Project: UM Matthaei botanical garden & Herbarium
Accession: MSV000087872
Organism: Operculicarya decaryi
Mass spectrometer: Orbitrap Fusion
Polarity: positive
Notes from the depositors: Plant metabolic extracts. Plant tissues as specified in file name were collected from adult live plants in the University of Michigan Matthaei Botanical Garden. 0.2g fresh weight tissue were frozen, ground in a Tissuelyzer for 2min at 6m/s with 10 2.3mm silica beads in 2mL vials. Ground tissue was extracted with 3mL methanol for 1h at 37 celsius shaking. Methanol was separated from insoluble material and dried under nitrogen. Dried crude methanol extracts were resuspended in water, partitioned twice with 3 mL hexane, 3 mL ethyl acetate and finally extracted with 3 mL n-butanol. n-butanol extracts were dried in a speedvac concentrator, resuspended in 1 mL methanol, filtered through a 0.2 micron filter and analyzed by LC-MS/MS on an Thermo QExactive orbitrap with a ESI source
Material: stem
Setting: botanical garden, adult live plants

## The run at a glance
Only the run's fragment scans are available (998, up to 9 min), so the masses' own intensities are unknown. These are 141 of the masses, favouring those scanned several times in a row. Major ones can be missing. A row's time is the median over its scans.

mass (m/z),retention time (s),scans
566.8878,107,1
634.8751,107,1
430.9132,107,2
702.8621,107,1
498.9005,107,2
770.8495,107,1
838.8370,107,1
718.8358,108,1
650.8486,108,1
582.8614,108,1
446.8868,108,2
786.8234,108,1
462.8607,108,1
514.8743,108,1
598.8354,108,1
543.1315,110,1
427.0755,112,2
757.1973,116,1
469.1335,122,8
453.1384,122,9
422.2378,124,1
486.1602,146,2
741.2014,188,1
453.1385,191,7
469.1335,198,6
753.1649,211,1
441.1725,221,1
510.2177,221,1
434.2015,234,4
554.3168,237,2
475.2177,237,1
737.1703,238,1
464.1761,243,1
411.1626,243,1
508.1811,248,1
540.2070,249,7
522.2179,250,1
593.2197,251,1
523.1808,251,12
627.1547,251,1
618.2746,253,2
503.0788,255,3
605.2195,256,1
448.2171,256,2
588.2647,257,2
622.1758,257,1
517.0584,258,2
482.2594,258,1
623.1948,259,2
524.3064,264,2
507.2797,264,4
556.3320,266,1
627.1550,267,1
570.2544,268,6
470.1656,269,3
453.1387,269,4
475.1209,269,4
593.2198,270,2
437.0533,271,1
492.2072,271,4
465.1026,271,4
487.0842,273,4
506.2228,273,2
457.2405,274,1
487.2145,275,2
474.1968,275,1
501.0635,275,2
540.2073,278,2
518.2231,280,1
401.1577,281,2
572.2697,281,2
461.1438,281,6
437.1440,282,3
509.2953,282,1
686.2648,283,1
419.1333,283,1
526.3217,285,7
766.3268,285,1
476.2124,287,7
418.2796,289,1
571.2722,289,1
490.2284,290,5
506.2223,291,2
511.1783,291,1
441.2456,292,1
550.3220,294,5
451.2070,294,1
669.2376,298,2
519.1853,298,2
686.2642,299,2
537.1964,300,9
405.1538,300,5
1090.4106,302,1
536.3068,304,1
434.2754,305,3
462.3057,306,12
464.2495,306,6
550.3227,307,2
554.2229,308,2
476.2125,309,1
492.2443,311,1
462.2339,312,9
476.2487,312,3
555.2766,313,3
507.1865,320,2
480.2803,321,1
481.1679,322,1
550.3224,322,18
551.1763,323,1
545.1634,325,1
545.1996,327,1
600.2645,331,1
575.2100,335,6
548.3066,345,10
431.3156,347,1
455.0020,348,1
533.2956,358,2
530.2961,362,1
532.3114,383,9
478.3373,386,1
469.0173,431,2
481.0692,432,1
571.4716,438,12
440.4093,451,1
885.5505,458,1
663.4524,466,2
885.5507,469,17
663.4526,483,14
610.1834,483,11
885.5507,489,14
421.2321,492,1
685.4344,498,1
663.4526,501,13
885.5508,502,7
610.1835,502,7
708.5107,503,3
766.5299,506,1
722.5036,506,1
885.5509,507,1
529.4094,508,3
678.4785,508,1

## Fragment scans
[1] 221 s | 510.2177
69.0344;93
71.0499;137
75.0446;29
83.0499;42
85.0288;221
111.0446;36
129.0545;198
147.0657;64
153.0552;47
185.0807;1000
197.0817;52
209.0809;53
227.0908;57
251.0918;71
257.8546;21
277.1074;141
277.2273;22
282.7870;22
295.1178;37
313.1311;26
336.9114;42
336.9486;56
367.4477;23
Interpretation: Tentatively COc1cc(OC2OC(CO)C(O)C(O)C2OC2OC(C)C(O)C(O)C2O)cc(OC)c1OC or a related isomer (C21H32O13, [M+NH4]+). (p = 0.52).
Assigned peaks: 69.0344 C4H5O+; 71.0499 C4H7O+; 83.0499 C5H7O+; 85.0288 C4H5O2+; 129.0545 C6H9O3+; 147.0657 C6H11O4+; 153.0552 C8H9O3+; 185.0807 C9H13O4+; 197.0817 C10H13O4+; 209.0809 C11H13O4+; 227.0908 C11H15O5+; 251.0918 C13H15O5+; 277.1074 C15H17O5+

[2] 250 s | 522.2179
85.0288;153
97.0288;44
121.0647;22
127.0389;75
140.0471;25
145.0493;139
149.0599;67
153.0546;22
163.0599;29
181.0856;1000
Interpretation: Tentatively C=CCc1cc(OC)c(OC2OC(CO)C(O)C(O)C2O)c(OC2OC(CO)C(O)C(O)C2O)c1 or a related isomer (C22H32O13, [M+NH4]+). (p = 0.51). Class: Organooxygen compounds.
Assigned peaks: 85.0288 C4H5O2+; 97.0288 C5H5O2+; 127.0389 C6H7O3+; 145.0493 C6H9O4+; 149.0599 C9H9O2+; 181.0856 C10H13O3+

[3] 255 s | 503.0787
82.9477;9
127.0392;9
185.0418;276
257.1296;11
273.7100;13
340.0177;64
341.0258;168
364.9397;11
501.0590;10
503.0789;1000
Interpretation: Tentatively Myricetin-3-O-galactoside, O=c1c(OC2OC(CO)C(O)C(O)C2O)c(-c2cc(O)c(O)c(O)c2)oc2cc(O)cc(O)c12 or a related isomer (C21H20O13, [M+Na]+). (p = 0.65). Class: Flavonoids.
Assigned peaks: 185.0418 C6H10NaO5+; 341.0258 C15H10NaO8+; 503.0789 C21H20NaO13+ precursor

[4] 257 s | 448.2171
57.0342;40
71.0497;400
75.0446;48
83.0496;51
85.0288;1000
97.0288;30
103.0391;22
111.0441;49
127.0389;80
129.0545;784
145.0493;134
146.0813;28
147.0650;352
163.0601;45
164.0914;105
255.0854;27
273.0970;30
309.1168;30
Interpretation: Tentatively CC1OC(OC2C(O)C(CO)OC(OCCc3ccccc3)C2O)C(O)C(O)C1O or a related isomer (C20H30O10, [M+NH4]+). (p = 0.52). Class: Organooxygen compounds.
Assigned peaks: 71.0497 C4H7O+; 75.0446 C3H7O2+; 83.0496 C5H7O+; 85.0288 C4H5O2+; 111.0441 C6H7O2+; 127.0389 C6H7O3+; 129.0545 C6H9O3+; 145.0493 C6H9O4+; 147.0650 C6H11O4+; 163.0601 C6H11O5+; 164.0914 C6H14NO4+

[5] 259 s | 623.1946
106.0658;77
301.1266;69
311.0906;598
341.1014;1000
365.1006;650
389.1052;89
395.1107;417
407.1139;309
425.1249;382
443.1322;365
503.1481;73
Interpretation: Tentatively COc1ccc(-c2cc(=O)c3c(O)c(C4OC(CO)C(O)C(O)C4OC4OC(CO)C(O)C(O)C4O)c(OC)cc3o2)cc1 or a related isomer (C29H34O15, [M+H]+). (p = 0.53). Class: Flavonoids.
Assigned peaks: 311.0906 C18H15O5+; 341.1014 C19H17O6+; 443.1322 C23H23O9+

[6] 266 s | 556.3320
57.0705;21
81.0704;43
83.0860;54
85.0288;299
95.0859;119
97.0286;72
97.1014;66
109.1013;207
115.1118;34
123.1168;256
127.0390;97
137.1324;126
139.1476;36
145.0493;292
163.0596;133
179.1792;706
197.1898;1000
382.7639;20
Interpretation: Tentatively CC(CCC1C(C)CC(OC2OC(CO)C(O)C(O)C2O)CC1(C)C)OC1OC(CO)C(O)C(O)C1O or a related isomer (C25H46O12, [M+NH4]+). (p = 0.51).
Assigned peaks: 81.0704 C6H9+; 83.0860 C6H11+; 85.0288 C4H5O2+; 95.0859 C7H11+; 97.0286 C5H5O2+; 97.1014 C7H13+; 109.1013 C8H13+; 123.1168 C9H15+; 127.0390 C6H7O3+; 137.1324 C10H17+; 145.0493 C6H9O4+; 163.0596 C6H11O5+; 179.1792 C13H23+; 197.1898 C13H25O+

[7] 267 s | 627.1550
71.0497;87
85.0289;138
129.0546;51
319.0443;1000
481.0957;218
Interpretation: Tentatively CC1OC(Oc2c(-c3cc(O)c(O)c(O)c3)oc3cc(OC4OC(CO)C(O)C(O)C4O)cc(O)c3c2=O)C(O)C(O)C1O or a related isomer (C27H30O17, [M+H]+). (p = 0.51). Class: Flavonoids.
Assigned peaks: 71.0497 C4H7O+; 85.0289 C4H5O2+; 129.0546 C6H9O3+; 319.0443 C15H11O8+

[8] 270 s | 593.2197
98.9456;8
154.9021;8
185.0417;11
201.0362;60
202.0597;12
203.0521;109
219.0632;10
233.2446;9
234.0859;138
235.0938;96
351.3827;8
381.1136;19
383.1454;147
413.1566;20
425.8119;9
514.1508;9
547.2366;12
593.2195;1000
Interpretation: Tentatively Rourinoside, COc1cc(C(OC2OC(CO)C(O)C(O)C2O)C(CO)Oc2c(OC)cc(CCCO)cc2OC)ccc1O or a related isomer (C27H38O13, [M+Na]+). (p = 0.52). Class: Lignan glycosides.
Assigned peaks: 185.0417 C6H10NaO5+; 201.0362 C6H10NaO6+; 203.0521 C6H12NaO6+; 219.0632 C10H12NaO4+; 234.0859 C11H15NaO4+•; 235.0938 C11H16NaO4+; 383.1454 C20H24NaO6+; 413.1566 C21H26NaO7+; 593.2195 C27H38NaO13+ precursor
Ranked candidates for C27H38O13 [M+Na]+: Rourinoside, COc1cc(C(OC2OC(CO)C(O)C(O)C2O)C(CO)Oc2c(OC)cc(CCCO)cc2OC)ccc1O 0.42; something else 0.58

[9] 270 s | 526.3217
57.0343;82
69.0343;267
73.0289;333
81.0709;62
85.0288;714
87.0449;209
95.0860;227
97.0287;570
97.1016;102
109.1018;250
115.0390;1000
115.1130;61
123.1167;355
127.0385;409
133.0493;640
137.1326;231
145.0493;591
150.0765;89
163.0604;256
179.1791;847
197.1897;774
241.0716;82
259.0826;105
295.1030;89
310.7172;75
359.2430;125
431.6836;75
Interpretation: Tentatively CC(O)CCC1C(C)CC(OC2OC(COC3OCC(O)(CO)C3O)C(O)C(O)C2O)CC1(C)C or a related isomer (C24H44O11, [M+NH4]+). (p = 0.51).
Assigned peaks: 57.0343 C3H5O+; 69.0343 C4H5O+; 73.0289 C3H5O2+; 85.0288 C4H5O2+; 87.0449 C4H7O2+; 95.0860 C7H11+; 97.0287 C5H5O2+; 97.1016 C7H13+; 109.1018 C8H13+; 115.0390 C5H7O3+; 123.1167 C9H15+; 127.0385 C6H7O3+; 133.0493 C5H9O4+; 137.1326 C10H17+; 145.0493 C6H9O4+; 150.0765 C5H12NO4+; 163.0604 C6H11O5+; 179.1791 C13H23+; 197.1897 C13H25O+; 241.0716 C11H13O6+; 295.1030 C11H19O9+; 359.2430 C19H35O6+

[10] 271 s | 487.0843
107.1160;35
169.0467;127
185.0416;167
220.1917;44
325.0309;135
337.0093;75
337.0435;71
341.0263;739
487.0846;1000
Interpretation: [M+Na]+ of C21H20O12; probably Myricitrin, CC1OC(Oc2c(-c3cc(O)c(O)c(O)c3)oc3cc(O)cc(O)c3c2=O)C(O)C(O)C1O or a near isomer. (p = 0.80). Class: Flavonoids.
Assigned peaks: 169.0467 C6H10NaO4+; 185.0416 C6H10NaO5+; 325.0309 C15H10NaO7+; 341.0263 C15H10NaO8+; 487.0846 C21H20NaO12+ precursor

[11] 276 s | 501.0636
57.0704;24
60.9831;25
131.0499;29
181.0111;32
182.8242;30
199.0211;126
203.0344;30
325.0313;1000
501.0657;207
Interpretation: [M+Na]+ of C21H18O13; probably Quercetin-3-O-glucuronide, O=C(O)C1OC(Oc2c(-c3ccc(O)c(O)c3)oc3cc(O)cc(O)c3c2=O)C(O)C(O)C1O or a near isomer. (p = 0.84). Class: Flavonoids.
Assigned peaks: 199.0211 C6H8NaO6+; 325.0313 C15H10NaO7+; 501.0657 C21H18NaO13+ precursor

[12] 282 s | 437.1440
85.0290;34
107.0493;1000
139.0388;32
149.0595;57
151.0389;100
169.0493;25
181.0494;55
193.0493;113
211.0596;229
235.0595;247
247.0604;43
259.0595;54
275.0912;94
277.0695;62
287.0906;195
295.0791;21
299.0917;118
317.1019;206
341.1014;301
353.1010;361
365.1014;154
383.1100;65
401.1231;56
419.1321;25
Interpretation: [M+H]+ of C21H24O10; probably Nothofagin, O=C(CCc1ccc(O)cc1)c1c(O)cc(O)c(C2OC(CO)C(O)C(O)C2O)c1O or a near isomer. (p = 0.74). Class: Linear 1,3-diarylpropanoids.
Assigned peaks: 107.0493 C7H7O+; 149.0595 C9H9O2+; 151.0389 C8H7O3+; 181.0494 C9H9O4+; 193.0493 C10H9O4+; 211.0596 C10H11O5+; 235.0595 C12H11O5+; 247.0604 C13H11O5+; 259.0595 C14H11O5+; 275.0912 C15H15O5+; 287.0906 C16H15O5+; 299.0917 C17H15O5+; 317.1019 C17H17O6+; 341.1014 C19H17O6+; 353.1010 C20H17O6+; 365.1014 C21H17O6+; 401.1231 C21H21O8+
Ranked candidates for C21H24O10 [M+H]+: Nothofagin, O=C(CCc1ccc(O)cc1)c1c(O)cc(O)c(C2OC(CO)C(O)C(O)C2O)c1O 0.47; Phloridzin, O=C(CCc1ccc(O)cc1)c1c(O)cc(O)cc1OC1OC(CO)C(O)C(O)C1O 0.03; something else 0.50

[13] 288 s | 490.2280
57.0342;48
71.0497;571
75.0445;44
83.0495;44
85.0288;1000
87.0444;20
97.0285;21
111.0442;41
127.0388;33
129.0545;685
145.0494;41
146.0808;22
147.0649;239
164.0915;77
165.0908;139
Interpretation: Tentatively Eugenol rutinoside, C=CCc1ccc(OC2OC(COC3OC(C)C(O)C(O)C3O)C(O)C(O)C2O)c(OC)c1 or a related isomer (C22H32O11, [M+NH4]+). (p = 0.52).
Assigned peaks: 57.0342 C3H5O+; 71.0497 C4H7O+; 75.0445 C3H7O2+; 83.0495 C5H7O+; 85.0288 C4H5O2+; 111.0442 C6H7O2+; 129.0545 C6H9O3+; 145.0494 C6H9O4+; 147.0649 C6H11O4+; 164.0915 C6H14NO4+; 165.0908 C10H13O2+
Ranked candidates for C22H32O11 [M+NH4]+: Eugenol rutinoside, C=CCc1ccc(OC2OC(COC3OC(C)C(O)C(O)C3O)C(O)C(O)C2O)c(OC)c1 0.35; something else 0.65

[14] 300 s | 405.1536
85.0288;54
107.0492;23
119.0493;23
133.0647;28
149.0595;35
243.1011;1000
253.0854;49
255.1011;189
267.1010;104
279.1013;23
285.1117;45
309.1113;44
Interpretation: Tentatively 5-O-methyl-(E)-resveratrol 3-O-glucopyranoside, COc1cc(C=Cc2ccc(O)cc2)cc(OC2OC(CO)C(O)C(O)C2O)c1 or a related isomer (C21H24O8, [M+H]+). (p = 0.50). Class: Stilbenes.
Assigned peaks: 85.0288 C4H5O2+; 243.1011 C15H15O3+; 253.0854 C16H13O3+; 255.1011 C16H15O3+; 267.1010 C17H15O3+; 285.1117 C17H17O4+; 309.1113 C19H17O4+

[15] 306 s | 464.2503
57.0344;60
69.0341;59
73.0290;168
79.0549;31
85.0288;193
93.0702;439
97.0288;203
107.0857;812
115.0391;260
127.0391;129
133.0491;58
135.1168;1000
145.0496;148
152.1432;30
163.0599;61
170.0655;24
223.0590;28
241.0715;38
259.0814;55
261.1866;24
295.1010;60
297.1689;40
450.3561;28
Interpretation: CC1(C)C2CC=C(COC3OC(COC4OCC(O)(CO)C4O)C(O)C(O)C3O)C1C2 or a close isomer (C21H34O10, [M+NH4]+). (p = 0.95). Class: Prenol lipids.
Assigned peaks: 57.0344 C3H5O+; 69.0341 C4H5O+; 73.0290 C3H5O2+; 85.0288 C4H5O2+; 93.0702 C7H9+; 97.0288 C5H5O2+; 107.0857 C8H11+; 115.0391 C5H7O3+; 127.0391 C6H7O3+; 133.0491 C5H9O4+; 135.1168 C10H15+; 145.0496 C6H9O4+; 163.0599 C6H11O5+; 259.0814 C11H15O7+
Ranked candidates for C21H34O10 [M+NH4]+: CC1(C)C2CC=C(COC3OC(COC4OC(CO)C(O)C4O)C(O)C(O)C3O)C1C2 0.09; CC1(C)C2CC=C(COC3OC(COC4OCC(O)(CO)C4O)C(O)C(O)C3O)C1C2 0.09; CC1(C)C2C=C(COC3OC(COC4OCC(O)(CO)C4O)C(O)C(O)C3O)CC1C2 0.08; CC1(C)C2CC=C(COC3OC(COC4OCC(O)C(O)C4O)C(O)C(O)C3O)C1C2 0.05; something else 0.69

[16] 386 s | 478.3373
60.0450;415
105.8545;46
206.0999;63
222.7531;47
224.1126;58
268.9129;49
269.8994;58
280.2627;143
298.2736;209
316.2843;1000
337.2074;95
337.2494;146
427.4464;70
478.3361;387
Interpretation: A weak lead: HexCer 18:0;O2, C24H47NO8, [M+H]+. (p = 0.60).
Assigned peaks: 60.0450 C2H6NO+; 224.1126 C8H18NO6+; 280.2627 C18H34NO+; 298.2736 C18H36NO2+; 316.2843 C18H38NO3+; 478.3361 C24H48NO8+ precursor

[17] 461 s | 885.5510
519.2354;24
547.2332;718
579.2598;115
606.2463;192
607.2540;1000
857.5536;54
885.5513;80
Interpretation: Tentatively Pheophytin-b, C=Cc1c(C)c2cc3nc(c4c5[nH]c(cc6nc(cc1[nH]2)C(C=O)=C6CC)c(C)c5C(=O)C4C(=O)OC)C(CCC(=O)OCC=C(C)CCCC(C)CCCC(C)CCCC(C)C)C3C or a related isomer (C55H72N4O6, [M+H]+). (p = 0.67). Class: Tetrapyrroles and derivatives.
Assigned peaks: 547.2332 C33H31N4O4+; 579.2598 C34H35N4O5+; 606.2463 C35H34N4O6+•; 607.2540 C35H35N4O6+; 885.5513 C55H73N4O6+ precursor

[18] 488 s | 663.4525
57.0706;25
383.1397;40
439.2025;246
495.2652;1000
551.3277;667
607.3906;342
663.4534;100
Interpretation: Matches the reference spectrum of Tris(2,4-di-tert-butylphenyl)phosphate. Formula C42H63O4P, ion [M+H]+, structure CC(C)(C)c1ccc(OP(=O)(Oc2ccc(C(C)(C)C)cc2C(C)(C)C)Oc2ccc(C(C)(C)C)cc2C(C)(C)C)c(C(C)(C)C)c1. Stereochemistry is not determined. Belongs to Organic phosphoric acids and derivatives.
Assigned peaks: 383.1397 C22H24O4P+; 439.2025 C26H32O4P+; 495.2652 C30H40O4P+; 551.3277 C34H48O4P+; 607.3906 C38H56O4P+; 663.4534 C42H64O4P+ precursor

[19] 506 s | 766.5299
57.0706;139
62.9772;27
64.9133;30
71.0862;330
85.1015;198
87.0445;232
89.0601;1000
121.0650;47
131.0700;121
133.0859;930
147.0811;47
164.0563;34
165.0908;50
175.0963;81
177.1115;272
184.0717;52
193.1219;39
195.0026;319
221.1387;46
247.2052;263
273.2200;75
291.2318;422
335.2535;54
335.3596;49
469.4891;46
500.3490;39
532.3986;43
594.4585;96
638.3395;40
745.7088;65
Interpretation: Tentatively CCCCCCCCCc1ccc(OCCOCCOCCOCCOCCOCCOCCOCCOCCOCCOCCOCCO)cc1 or a related isomer (C39H72O13, [M+NH4]+). (p = 0.53). Class: Phenol ethers.
Assigned peaks: 57.0706 C4H9+; 71.0862 C5H11+; 85.1015 C6H13+; 87.0445 C4H7O2+; 89.0601 C4H9O2+; 121.0650 C8H9O+; 131.0700 C6H11O3+; 133.0859 C6H13O3+; 147.0811 C10H11O+; 165.0908 C10H13O2+; 175.0963 C8H15O4+; 177.1115 C8H17O4+; 221.1387 C10H21O5+; 247.2052 C17H27O+; 291.2318 C19H31O2+; 594.4585 C31H64NO9+
Ranked candidates for C39H72O13 [M+NH4]+: CCCCCCCCCc1ccc(OCCOCCOCCOCCOCCOCCOCCOCCOCCOCCOCCOCCO)cc1 0.34; CCCCCCC(C)(C)c1ccc(OCCOCCOCCOCCOCCOCCOCCOCCOCCOCCOCCOCCO)cc1 0.10; CCC(C)CCC(CC)c1ccc(OCCOCCOCCOCCOCCOCCOCCOCCOCCOCCOCCOCCO)cc1 0.06; CCCCC(CCCC)c1ccc(OCCOCCOCCOCCOCCOCCOCCOCCOCCOCCOCCOCCO)cc1 0.03; something else 0.47

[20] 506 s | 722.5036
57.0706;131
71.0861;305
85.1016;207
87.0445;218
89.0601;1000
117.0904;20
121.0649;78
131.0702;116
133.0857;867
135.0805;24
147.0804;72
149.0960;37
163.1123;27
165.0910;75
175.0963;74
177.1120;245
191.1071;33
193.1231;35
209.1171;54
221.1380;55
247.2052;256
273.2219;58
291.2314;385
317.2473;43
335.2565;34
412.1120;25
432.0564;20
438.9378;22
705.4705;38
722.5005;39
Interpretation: Tentatively CCCCCCCCCc1ccc(OCCOCCOCCOCCOCCOCCOCCOCCOCCOCCOCCO)cc1 or a related isomer (C37H68O12, [M+NH4]+). (p = 0.53). Class: Phenol ethers.
Assigned peaks: 57.0706 C4H9+; 71.0861 C5H11+; 85.1016 C6H13+; 87.0445 C4H7O2+; 89.0601 C4H9O2+; 121.0649 C8H9O+; 131.0702 C6H11O3+; 133.0857 C6H13O3+; 147.0804 C10H11O+; 165.0910 C10H13O2+; 175.0963 C8H15O4+; 177.1120 C8H17O4+; 209.1171 C12H17O3+; 221.1380 C10H21O5+; 247.2052 C17H27O+; 273.2219 C19H29O+; 291.2314 C19H31O2+; 317.2473 C21H33O2+; 722.5005 C37H72NO12+ precursor
Ranked candidates for C37H68O12 [M+NH4]+: CCCCCCCCCc1ccc(OCCOCCOCCOCCOCCOCCOCCOCCOCCOCCOCCO)cc1 0.37; CCCCCCC(C)(C)c1ccc(OCCOCCOCCOCCOCCOCCOCCOCCOCCOCCOCCO)cc1 0.11; CCC(C)CCC(CC)c1ccc(OCCOCCOCCOCCOCCOCCOCCOCCOCCOCCOCCO)cc1 0.06; something else 0.46

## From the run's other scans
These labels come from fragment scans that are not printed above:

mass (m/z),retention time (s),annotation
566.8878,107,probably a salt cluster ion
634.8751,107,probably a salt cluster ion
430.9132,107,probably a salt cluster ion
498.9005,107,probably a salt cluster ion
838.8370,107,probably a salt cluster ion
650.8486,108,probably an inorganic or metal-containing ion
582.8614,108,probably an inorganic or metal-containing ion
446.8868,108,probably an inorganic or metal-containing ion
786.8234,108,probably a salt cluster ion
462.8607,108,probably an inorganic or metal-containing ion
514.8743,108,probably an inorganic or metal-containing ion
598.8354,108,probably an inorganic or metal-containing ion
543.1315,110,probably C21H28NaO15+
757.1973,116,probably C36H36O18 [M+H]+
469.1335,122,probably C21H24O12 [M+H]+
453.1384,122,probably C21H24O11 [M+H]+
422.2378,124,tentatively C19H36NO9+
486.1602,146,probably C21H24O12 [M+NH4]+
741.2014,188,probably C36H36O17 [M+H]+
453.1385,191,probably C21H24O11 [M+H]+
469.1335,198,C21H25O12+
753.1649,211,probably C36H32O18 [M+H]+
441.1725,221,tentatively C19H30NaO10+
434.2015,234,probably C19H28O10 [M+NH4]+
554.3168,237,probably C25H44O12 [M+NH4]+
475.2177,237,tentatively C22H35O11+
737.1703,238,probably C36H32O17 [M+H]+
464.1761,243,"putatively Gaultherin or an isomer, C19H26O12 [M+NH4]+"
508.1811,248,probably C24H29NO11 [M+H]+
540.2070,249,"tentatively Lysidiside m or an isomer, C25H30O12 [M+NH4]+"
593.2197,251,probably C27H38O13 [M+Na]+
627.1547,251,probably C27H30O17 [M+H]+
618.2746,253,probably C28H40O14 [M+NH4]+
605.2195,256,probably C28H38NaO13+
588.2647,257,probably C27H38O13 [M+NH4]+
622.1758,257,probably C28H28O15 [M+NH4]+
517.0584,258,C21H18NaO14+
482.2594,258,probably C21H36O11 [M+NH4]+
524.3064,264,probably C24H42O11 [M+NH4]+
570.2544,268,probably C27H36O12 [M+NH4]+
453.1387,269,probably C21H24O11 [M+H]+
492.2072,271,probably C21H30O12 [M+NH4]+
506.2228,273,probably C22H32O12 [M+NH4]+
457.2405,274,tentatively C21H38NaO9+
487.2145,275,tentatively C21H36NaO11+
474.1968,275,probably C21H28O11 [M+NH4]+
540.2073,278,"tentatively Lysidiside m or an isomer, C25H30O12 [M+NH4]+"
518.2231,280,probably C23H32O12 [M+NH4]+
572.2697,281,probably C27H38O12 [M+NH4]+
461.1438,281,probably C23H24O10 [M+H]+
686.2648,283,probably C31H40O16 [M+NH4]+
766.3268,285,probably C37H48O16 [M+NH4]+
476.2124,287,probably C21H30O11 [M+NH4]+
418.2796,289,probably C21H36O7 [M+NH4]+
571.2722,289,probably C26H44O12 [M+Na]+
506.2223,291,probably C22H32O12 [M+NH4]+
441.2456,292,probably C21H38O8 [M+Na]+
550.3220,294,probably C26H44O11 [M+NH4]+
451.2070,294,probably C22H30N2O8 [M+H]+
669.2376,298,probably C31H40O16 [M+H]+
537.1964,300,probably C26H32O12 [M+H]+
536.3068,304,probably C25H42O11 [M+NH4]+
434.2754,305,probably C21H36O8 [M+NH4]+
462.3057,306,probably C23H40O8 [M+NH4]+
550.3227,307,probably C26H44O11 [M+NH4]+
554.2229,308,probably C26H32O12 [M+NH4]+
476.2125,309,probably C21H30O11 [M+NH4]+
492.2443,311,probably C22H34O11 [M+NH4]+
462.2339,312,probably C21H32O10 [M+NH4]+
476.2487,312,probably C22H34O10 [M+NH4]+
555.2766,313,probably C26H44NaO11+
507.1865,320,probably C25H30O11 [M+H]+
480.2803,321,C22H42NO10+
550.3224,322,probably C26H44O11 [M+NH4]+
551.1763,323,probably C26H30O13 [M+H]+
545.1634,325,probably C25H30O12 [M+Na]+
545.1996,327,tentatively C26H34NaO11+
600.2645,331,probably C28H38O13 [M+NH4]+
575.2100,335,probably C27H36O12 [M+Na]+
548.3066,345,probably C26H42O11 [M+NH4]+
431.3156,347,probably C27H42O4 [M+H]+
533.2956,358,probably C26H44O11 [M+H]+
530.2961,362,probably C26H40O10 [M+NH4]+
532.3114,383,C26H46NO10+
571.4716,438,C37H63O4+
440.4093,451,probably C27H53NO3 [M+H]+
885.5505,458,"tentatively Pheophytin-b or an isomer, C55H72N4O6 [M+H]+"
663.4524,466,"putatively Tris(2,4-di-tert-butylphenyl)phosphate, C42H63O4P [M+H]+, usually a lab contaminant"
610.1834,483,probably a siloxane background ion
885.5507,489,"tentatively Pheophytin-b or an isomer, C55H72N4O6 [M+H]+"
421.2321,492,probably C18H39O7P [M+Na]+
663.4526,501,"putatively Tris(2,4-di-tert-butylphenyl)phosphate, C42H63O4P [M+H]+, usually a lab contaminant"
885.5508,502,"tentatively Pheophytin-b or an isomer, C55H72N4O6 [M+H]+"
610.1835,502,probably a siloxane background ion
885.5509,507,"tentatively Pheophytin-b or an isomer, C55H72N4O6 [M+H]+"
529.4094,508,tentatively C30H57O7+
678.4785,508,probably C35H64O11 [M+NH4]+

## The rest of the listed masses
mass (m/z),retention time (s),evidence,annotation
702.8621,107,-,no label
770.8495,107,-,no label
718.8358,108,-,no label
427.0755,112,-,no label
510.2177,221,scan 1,"tentatively COc1cc(OC2OC(CO)C(O)C(O)C2OC2OC(C)C(O)C(O)C2O)cc(OC)c1OC or an isomer, C21H32O13 [M+NH4]+"
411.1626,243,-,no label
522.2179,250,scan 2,"tentatively C=CCc1cc(OC)c(OC2OC(CO)C(O)C(O)C2O)c(OC2OC(CO)C(O)C(O)C2O)c1 or an isomer, C22H32O13 [M+NH4]+"
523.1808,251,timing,probably [M+H]+ of the molecule that gives 540.2070 (tentatively Lysidiside m or an isomer)
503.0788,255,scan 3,"tentatively Myricetin-3-O-galactoside or an isomer, C21H20O13 [M+Na]+"
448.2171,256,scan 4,"tentatively CC1OC(OC2C(O)C(CO)OC(OCCc3ccccc3)C2O)C(O)C(O)C1O or an isomer, C20H30O10 [M+NH4]+"
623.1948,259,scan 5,"tentatively COc1ccc(-c2cc(=O)c3c(O)c(C4OC(CO)C(O)C(O)C4OC4OC(CO)C(O)C(O)C4O)c(OC)cc3o2)cc1 or an isomer, C29H34O15 [M+H]+"
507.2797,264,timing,probably [M+H]+ of the molecule that gives 524.3064 (C24H42O11)
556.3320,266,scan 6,"tentatively CC(CCC1C(C)CC(OC2OC(CO)C(O)C(O)C2O)CC1(C)C)OC1OC(CO)C(O)C(O)C1O or an isomer, C25H46O12 [M+NH4]+"
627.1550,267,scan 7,"tentatively CC1OC(Oc2c(-c3cc(O)c(O)c(O)c3)oc3cc(OC4OC(CO)C(O)C(O)C4O)cc(O)c3c2=O)C(O)C(O)C1O or an isomer, C27H30O17 [M+H]+"
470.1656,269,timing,probably [M+NH4]+ of the molecule that gives 453.1387 (C21H24O11)
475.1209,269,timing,probably [M+Na]+ of the molecule that gives 453.1387 (C21H24O11)
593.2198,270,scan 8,"tentatively Rourinoside or an isomer, C27H38O13 [M+Na]+"
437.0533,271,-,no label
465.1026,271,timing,probably [M+H]+ of the molecule that gives 487.0842 (likely Myricitrin or an isomer)
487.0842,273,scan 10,"likely Myricitrin or an isomer, C21H20O12 [M+Na]+"
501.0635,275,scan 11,"likely Quercetin-3-O-glucuronide or an isomer, C21H18O13 [M+Na]+"
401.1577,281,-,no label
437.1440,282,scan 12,"likely Nothofagin or an isomer, C21H24O10 [M+H]+"
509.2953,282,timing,probably [M+H]+ of the molecule that gives 526.3217 (C24H44O11)
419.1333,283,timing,probably [M+H-H2O]+ of the molecule that gives 437.1440 (likely Nothofagin or an isomer)
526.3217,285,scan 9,"tentatively CC(O)CCC1C(C)CC(OC2OC(COC3OCC(O)(CO)C3O)C(O)C(O)C2O)CC1(C)C or an isomer, C24H44O11 [M+NH4]+"
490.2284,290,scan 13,"tentatively Eugenol rutinoside or an isomer, C22H32O11 [M+NH4]+"
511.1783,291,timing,probably [M+Na]+ of the molecule that gives 506.2223 (C22H32O12)
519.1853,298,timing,probably [M+H-H2O]+ of the molecule that gives 537.1964 (C26H32O12)
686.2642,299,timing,probably [M+NH4]+ of the molecule that gives 669.2376 (C31H40O16)
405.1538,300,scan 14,"tentatively 5-O-methyl-(E)-resveratrol 3-O-glucopyranoside or an isomer, C21H24O8 [M+H]+"
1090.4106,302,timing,probably [2M+NH4]+ of the molecule that gives 537.1964 (C26H32O12)
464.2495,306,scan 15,"CC1(C)C2CC=C(COC3OC(COC4OCC(O)(CO)C4O)C(O)C(O)C3O)C1C2 or an isomer, C21H34O10 [M+NH4]+"
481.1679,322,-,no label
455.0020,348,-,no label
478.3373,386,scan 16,"tentatively HexCer 18:0;O2, C24H47NO8 [M+H]+"
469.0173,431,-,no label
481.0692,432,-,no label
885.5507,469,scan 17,"tentatively Pheophytin-b or an isomer, C55H72N4O6 [M+H]+"
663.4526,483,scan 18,"putatively Tris(2,4-di-tert-butylphenyl)phosphate, C42H63O4P [M+H]+, usually a lab contaminant"
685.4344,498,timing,"probably [M+Na]+ of the molecule that gives 663.4526 (putatively Tris(2,4-di-tert-butylphenyl)phosphate), usually a lab contaminant"
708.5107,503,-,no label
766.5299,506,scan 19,"tentatively CCCCCCCCCc1ccc(OCCOCCOCCOCCOCCOCCOCCOCCOCCOCCOCCOCCO)cc1 or an isomer, C39H72O13 [M+NH4]+, usually a lab contaminant"
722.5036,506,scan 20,"tentatively CCCCCCCCCc1ccc(OCCOCCOCCOCCOCCOCCOCCOCCOCCOCCOCCO)cc1 or an isomer, C37H68O12 [M+NH4]+, usually a lab contaminant"

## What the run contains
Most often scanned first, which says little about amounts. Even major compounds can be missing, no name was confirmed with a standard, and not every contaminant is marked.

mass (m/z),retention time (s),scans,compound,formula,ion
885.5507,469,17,tentatively Pheophytin-b or an isomer,C55H72N4O6,[M+H]+
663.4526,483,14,"putatively Tris(2,4-di-tert-butylphenyl)phosphate, usually a lab contaminant",C42H63O4P,[M+H]+
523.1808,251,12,tentatively Lysidiside m or an isomer,C25H30O12,probably [M+H]+
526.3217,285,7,tentatively CC(O)CCC1C(C)CC(OC2OC(COC3OCC(O)(CO)C3O)C(O)C(O)C2O)CC1(C)C or an isomer,C24H44O11,[M+NH4]+
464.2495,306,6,CC1(C)C2CC=C(COC3OC(COC4OCC(O)(CO)C4O)C(O)C(O)C3O)C1C2 or an isomer,C21H34O10,[M+NH4]+
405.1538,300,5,tentatively 5-O-methyl-(E)-resveratrol 3-O-glucopyranoside or an isomer,C21H24O8,[M+H]+
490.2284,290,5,tentatively Eugenol rutinoside or an isomer,C22H32O11,[M+NH4]+
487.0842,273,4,likely Myricitrin or an isomer,C21H20O12,[M+Na]+
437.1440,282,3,likely Nothofagin or an isomer,C21H24O10,[M+H]+
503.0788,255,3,tentatively Myricetin-3-O-galactoside or an isomer,C21H20O13,[M+Na]+
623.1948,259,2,tentatively COc1ccc(-c2cc(=O)c3c(O)c(C4OC(CO)C(O)C(O)C4OC4OC(CO)C(O)C(O)C4O)c(OC)cc3o2)cc1 or an isomer,C29H34O15,[M+H]+
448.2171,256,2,tentatively CC1OC(OC2C(O)C(CO)OC(OCCc3ccccc3)C2O)C(O)C(O)C1O or an isomer,C20H30O10,[M+NH4]+
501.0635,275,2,likely Quercetin-3-O-glucuronide or an isomer,C21H18O13,[M+Na]+
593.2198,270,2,tentatively Rourinoside or an isomer,C27H38O13,[M+Na]+
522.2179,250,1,tentatively C=CCc1cc(OC)c(OC2OC(CO)C(O)C(O)C2O)c(OC2OC(CO)C(O)C(O)C2O)c1 or an isomer,C22H32O13,[M+NH4]+
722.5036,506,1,"tentatively CCCCCCCCCc1ccc(OCCOCCOCCOCCOCCOCCOCCOCCOCCOCCOCCO)cc1 or an isomer, usually a lab contaminant",C37H68O12,[M+NH4]+
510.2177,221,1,tentatively COc1cc(OC2OC(CO)C(O)C(O)C2OC2OC(C)C(O)C(O)C2O)cc(OC)c1OC or an isomer,C21H32O13,[M+NH4]+
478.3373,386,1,tentatively HexCer 18:0;O2,C24H47NO8,[M+H]+
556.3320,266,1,tentatively CC(CCC1C(C)CC(OC2OC(CO)C(O)C(O)C2O)CC1(C)C)OC1OC(CO)C(O)C(O)C1O or an isomer,C25H46O12,[M+NH4]+
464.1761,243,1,putatively Gaultherin or an isomer,C19H26O12,[M+NH4]+
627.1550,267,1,tentatively CC1OC(Oc2c(-c3cc(O)c(O)c(O)c3)oc3cc(OC4OC(CO)C(O)C(O)C4O)cc(O)c3c2=O)C(O)C(O)C1O or an isomer,C27H30O17,[M+H]+
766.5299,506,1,"tentatively CCCCCCCCCc1ccc(OCCOCCOCCOCCOCCOCCOCCOCCOCCOCCOCCOCCO)cc1 or an isomer, usually a lab contaminant",C39H72O13,[M+NH4]+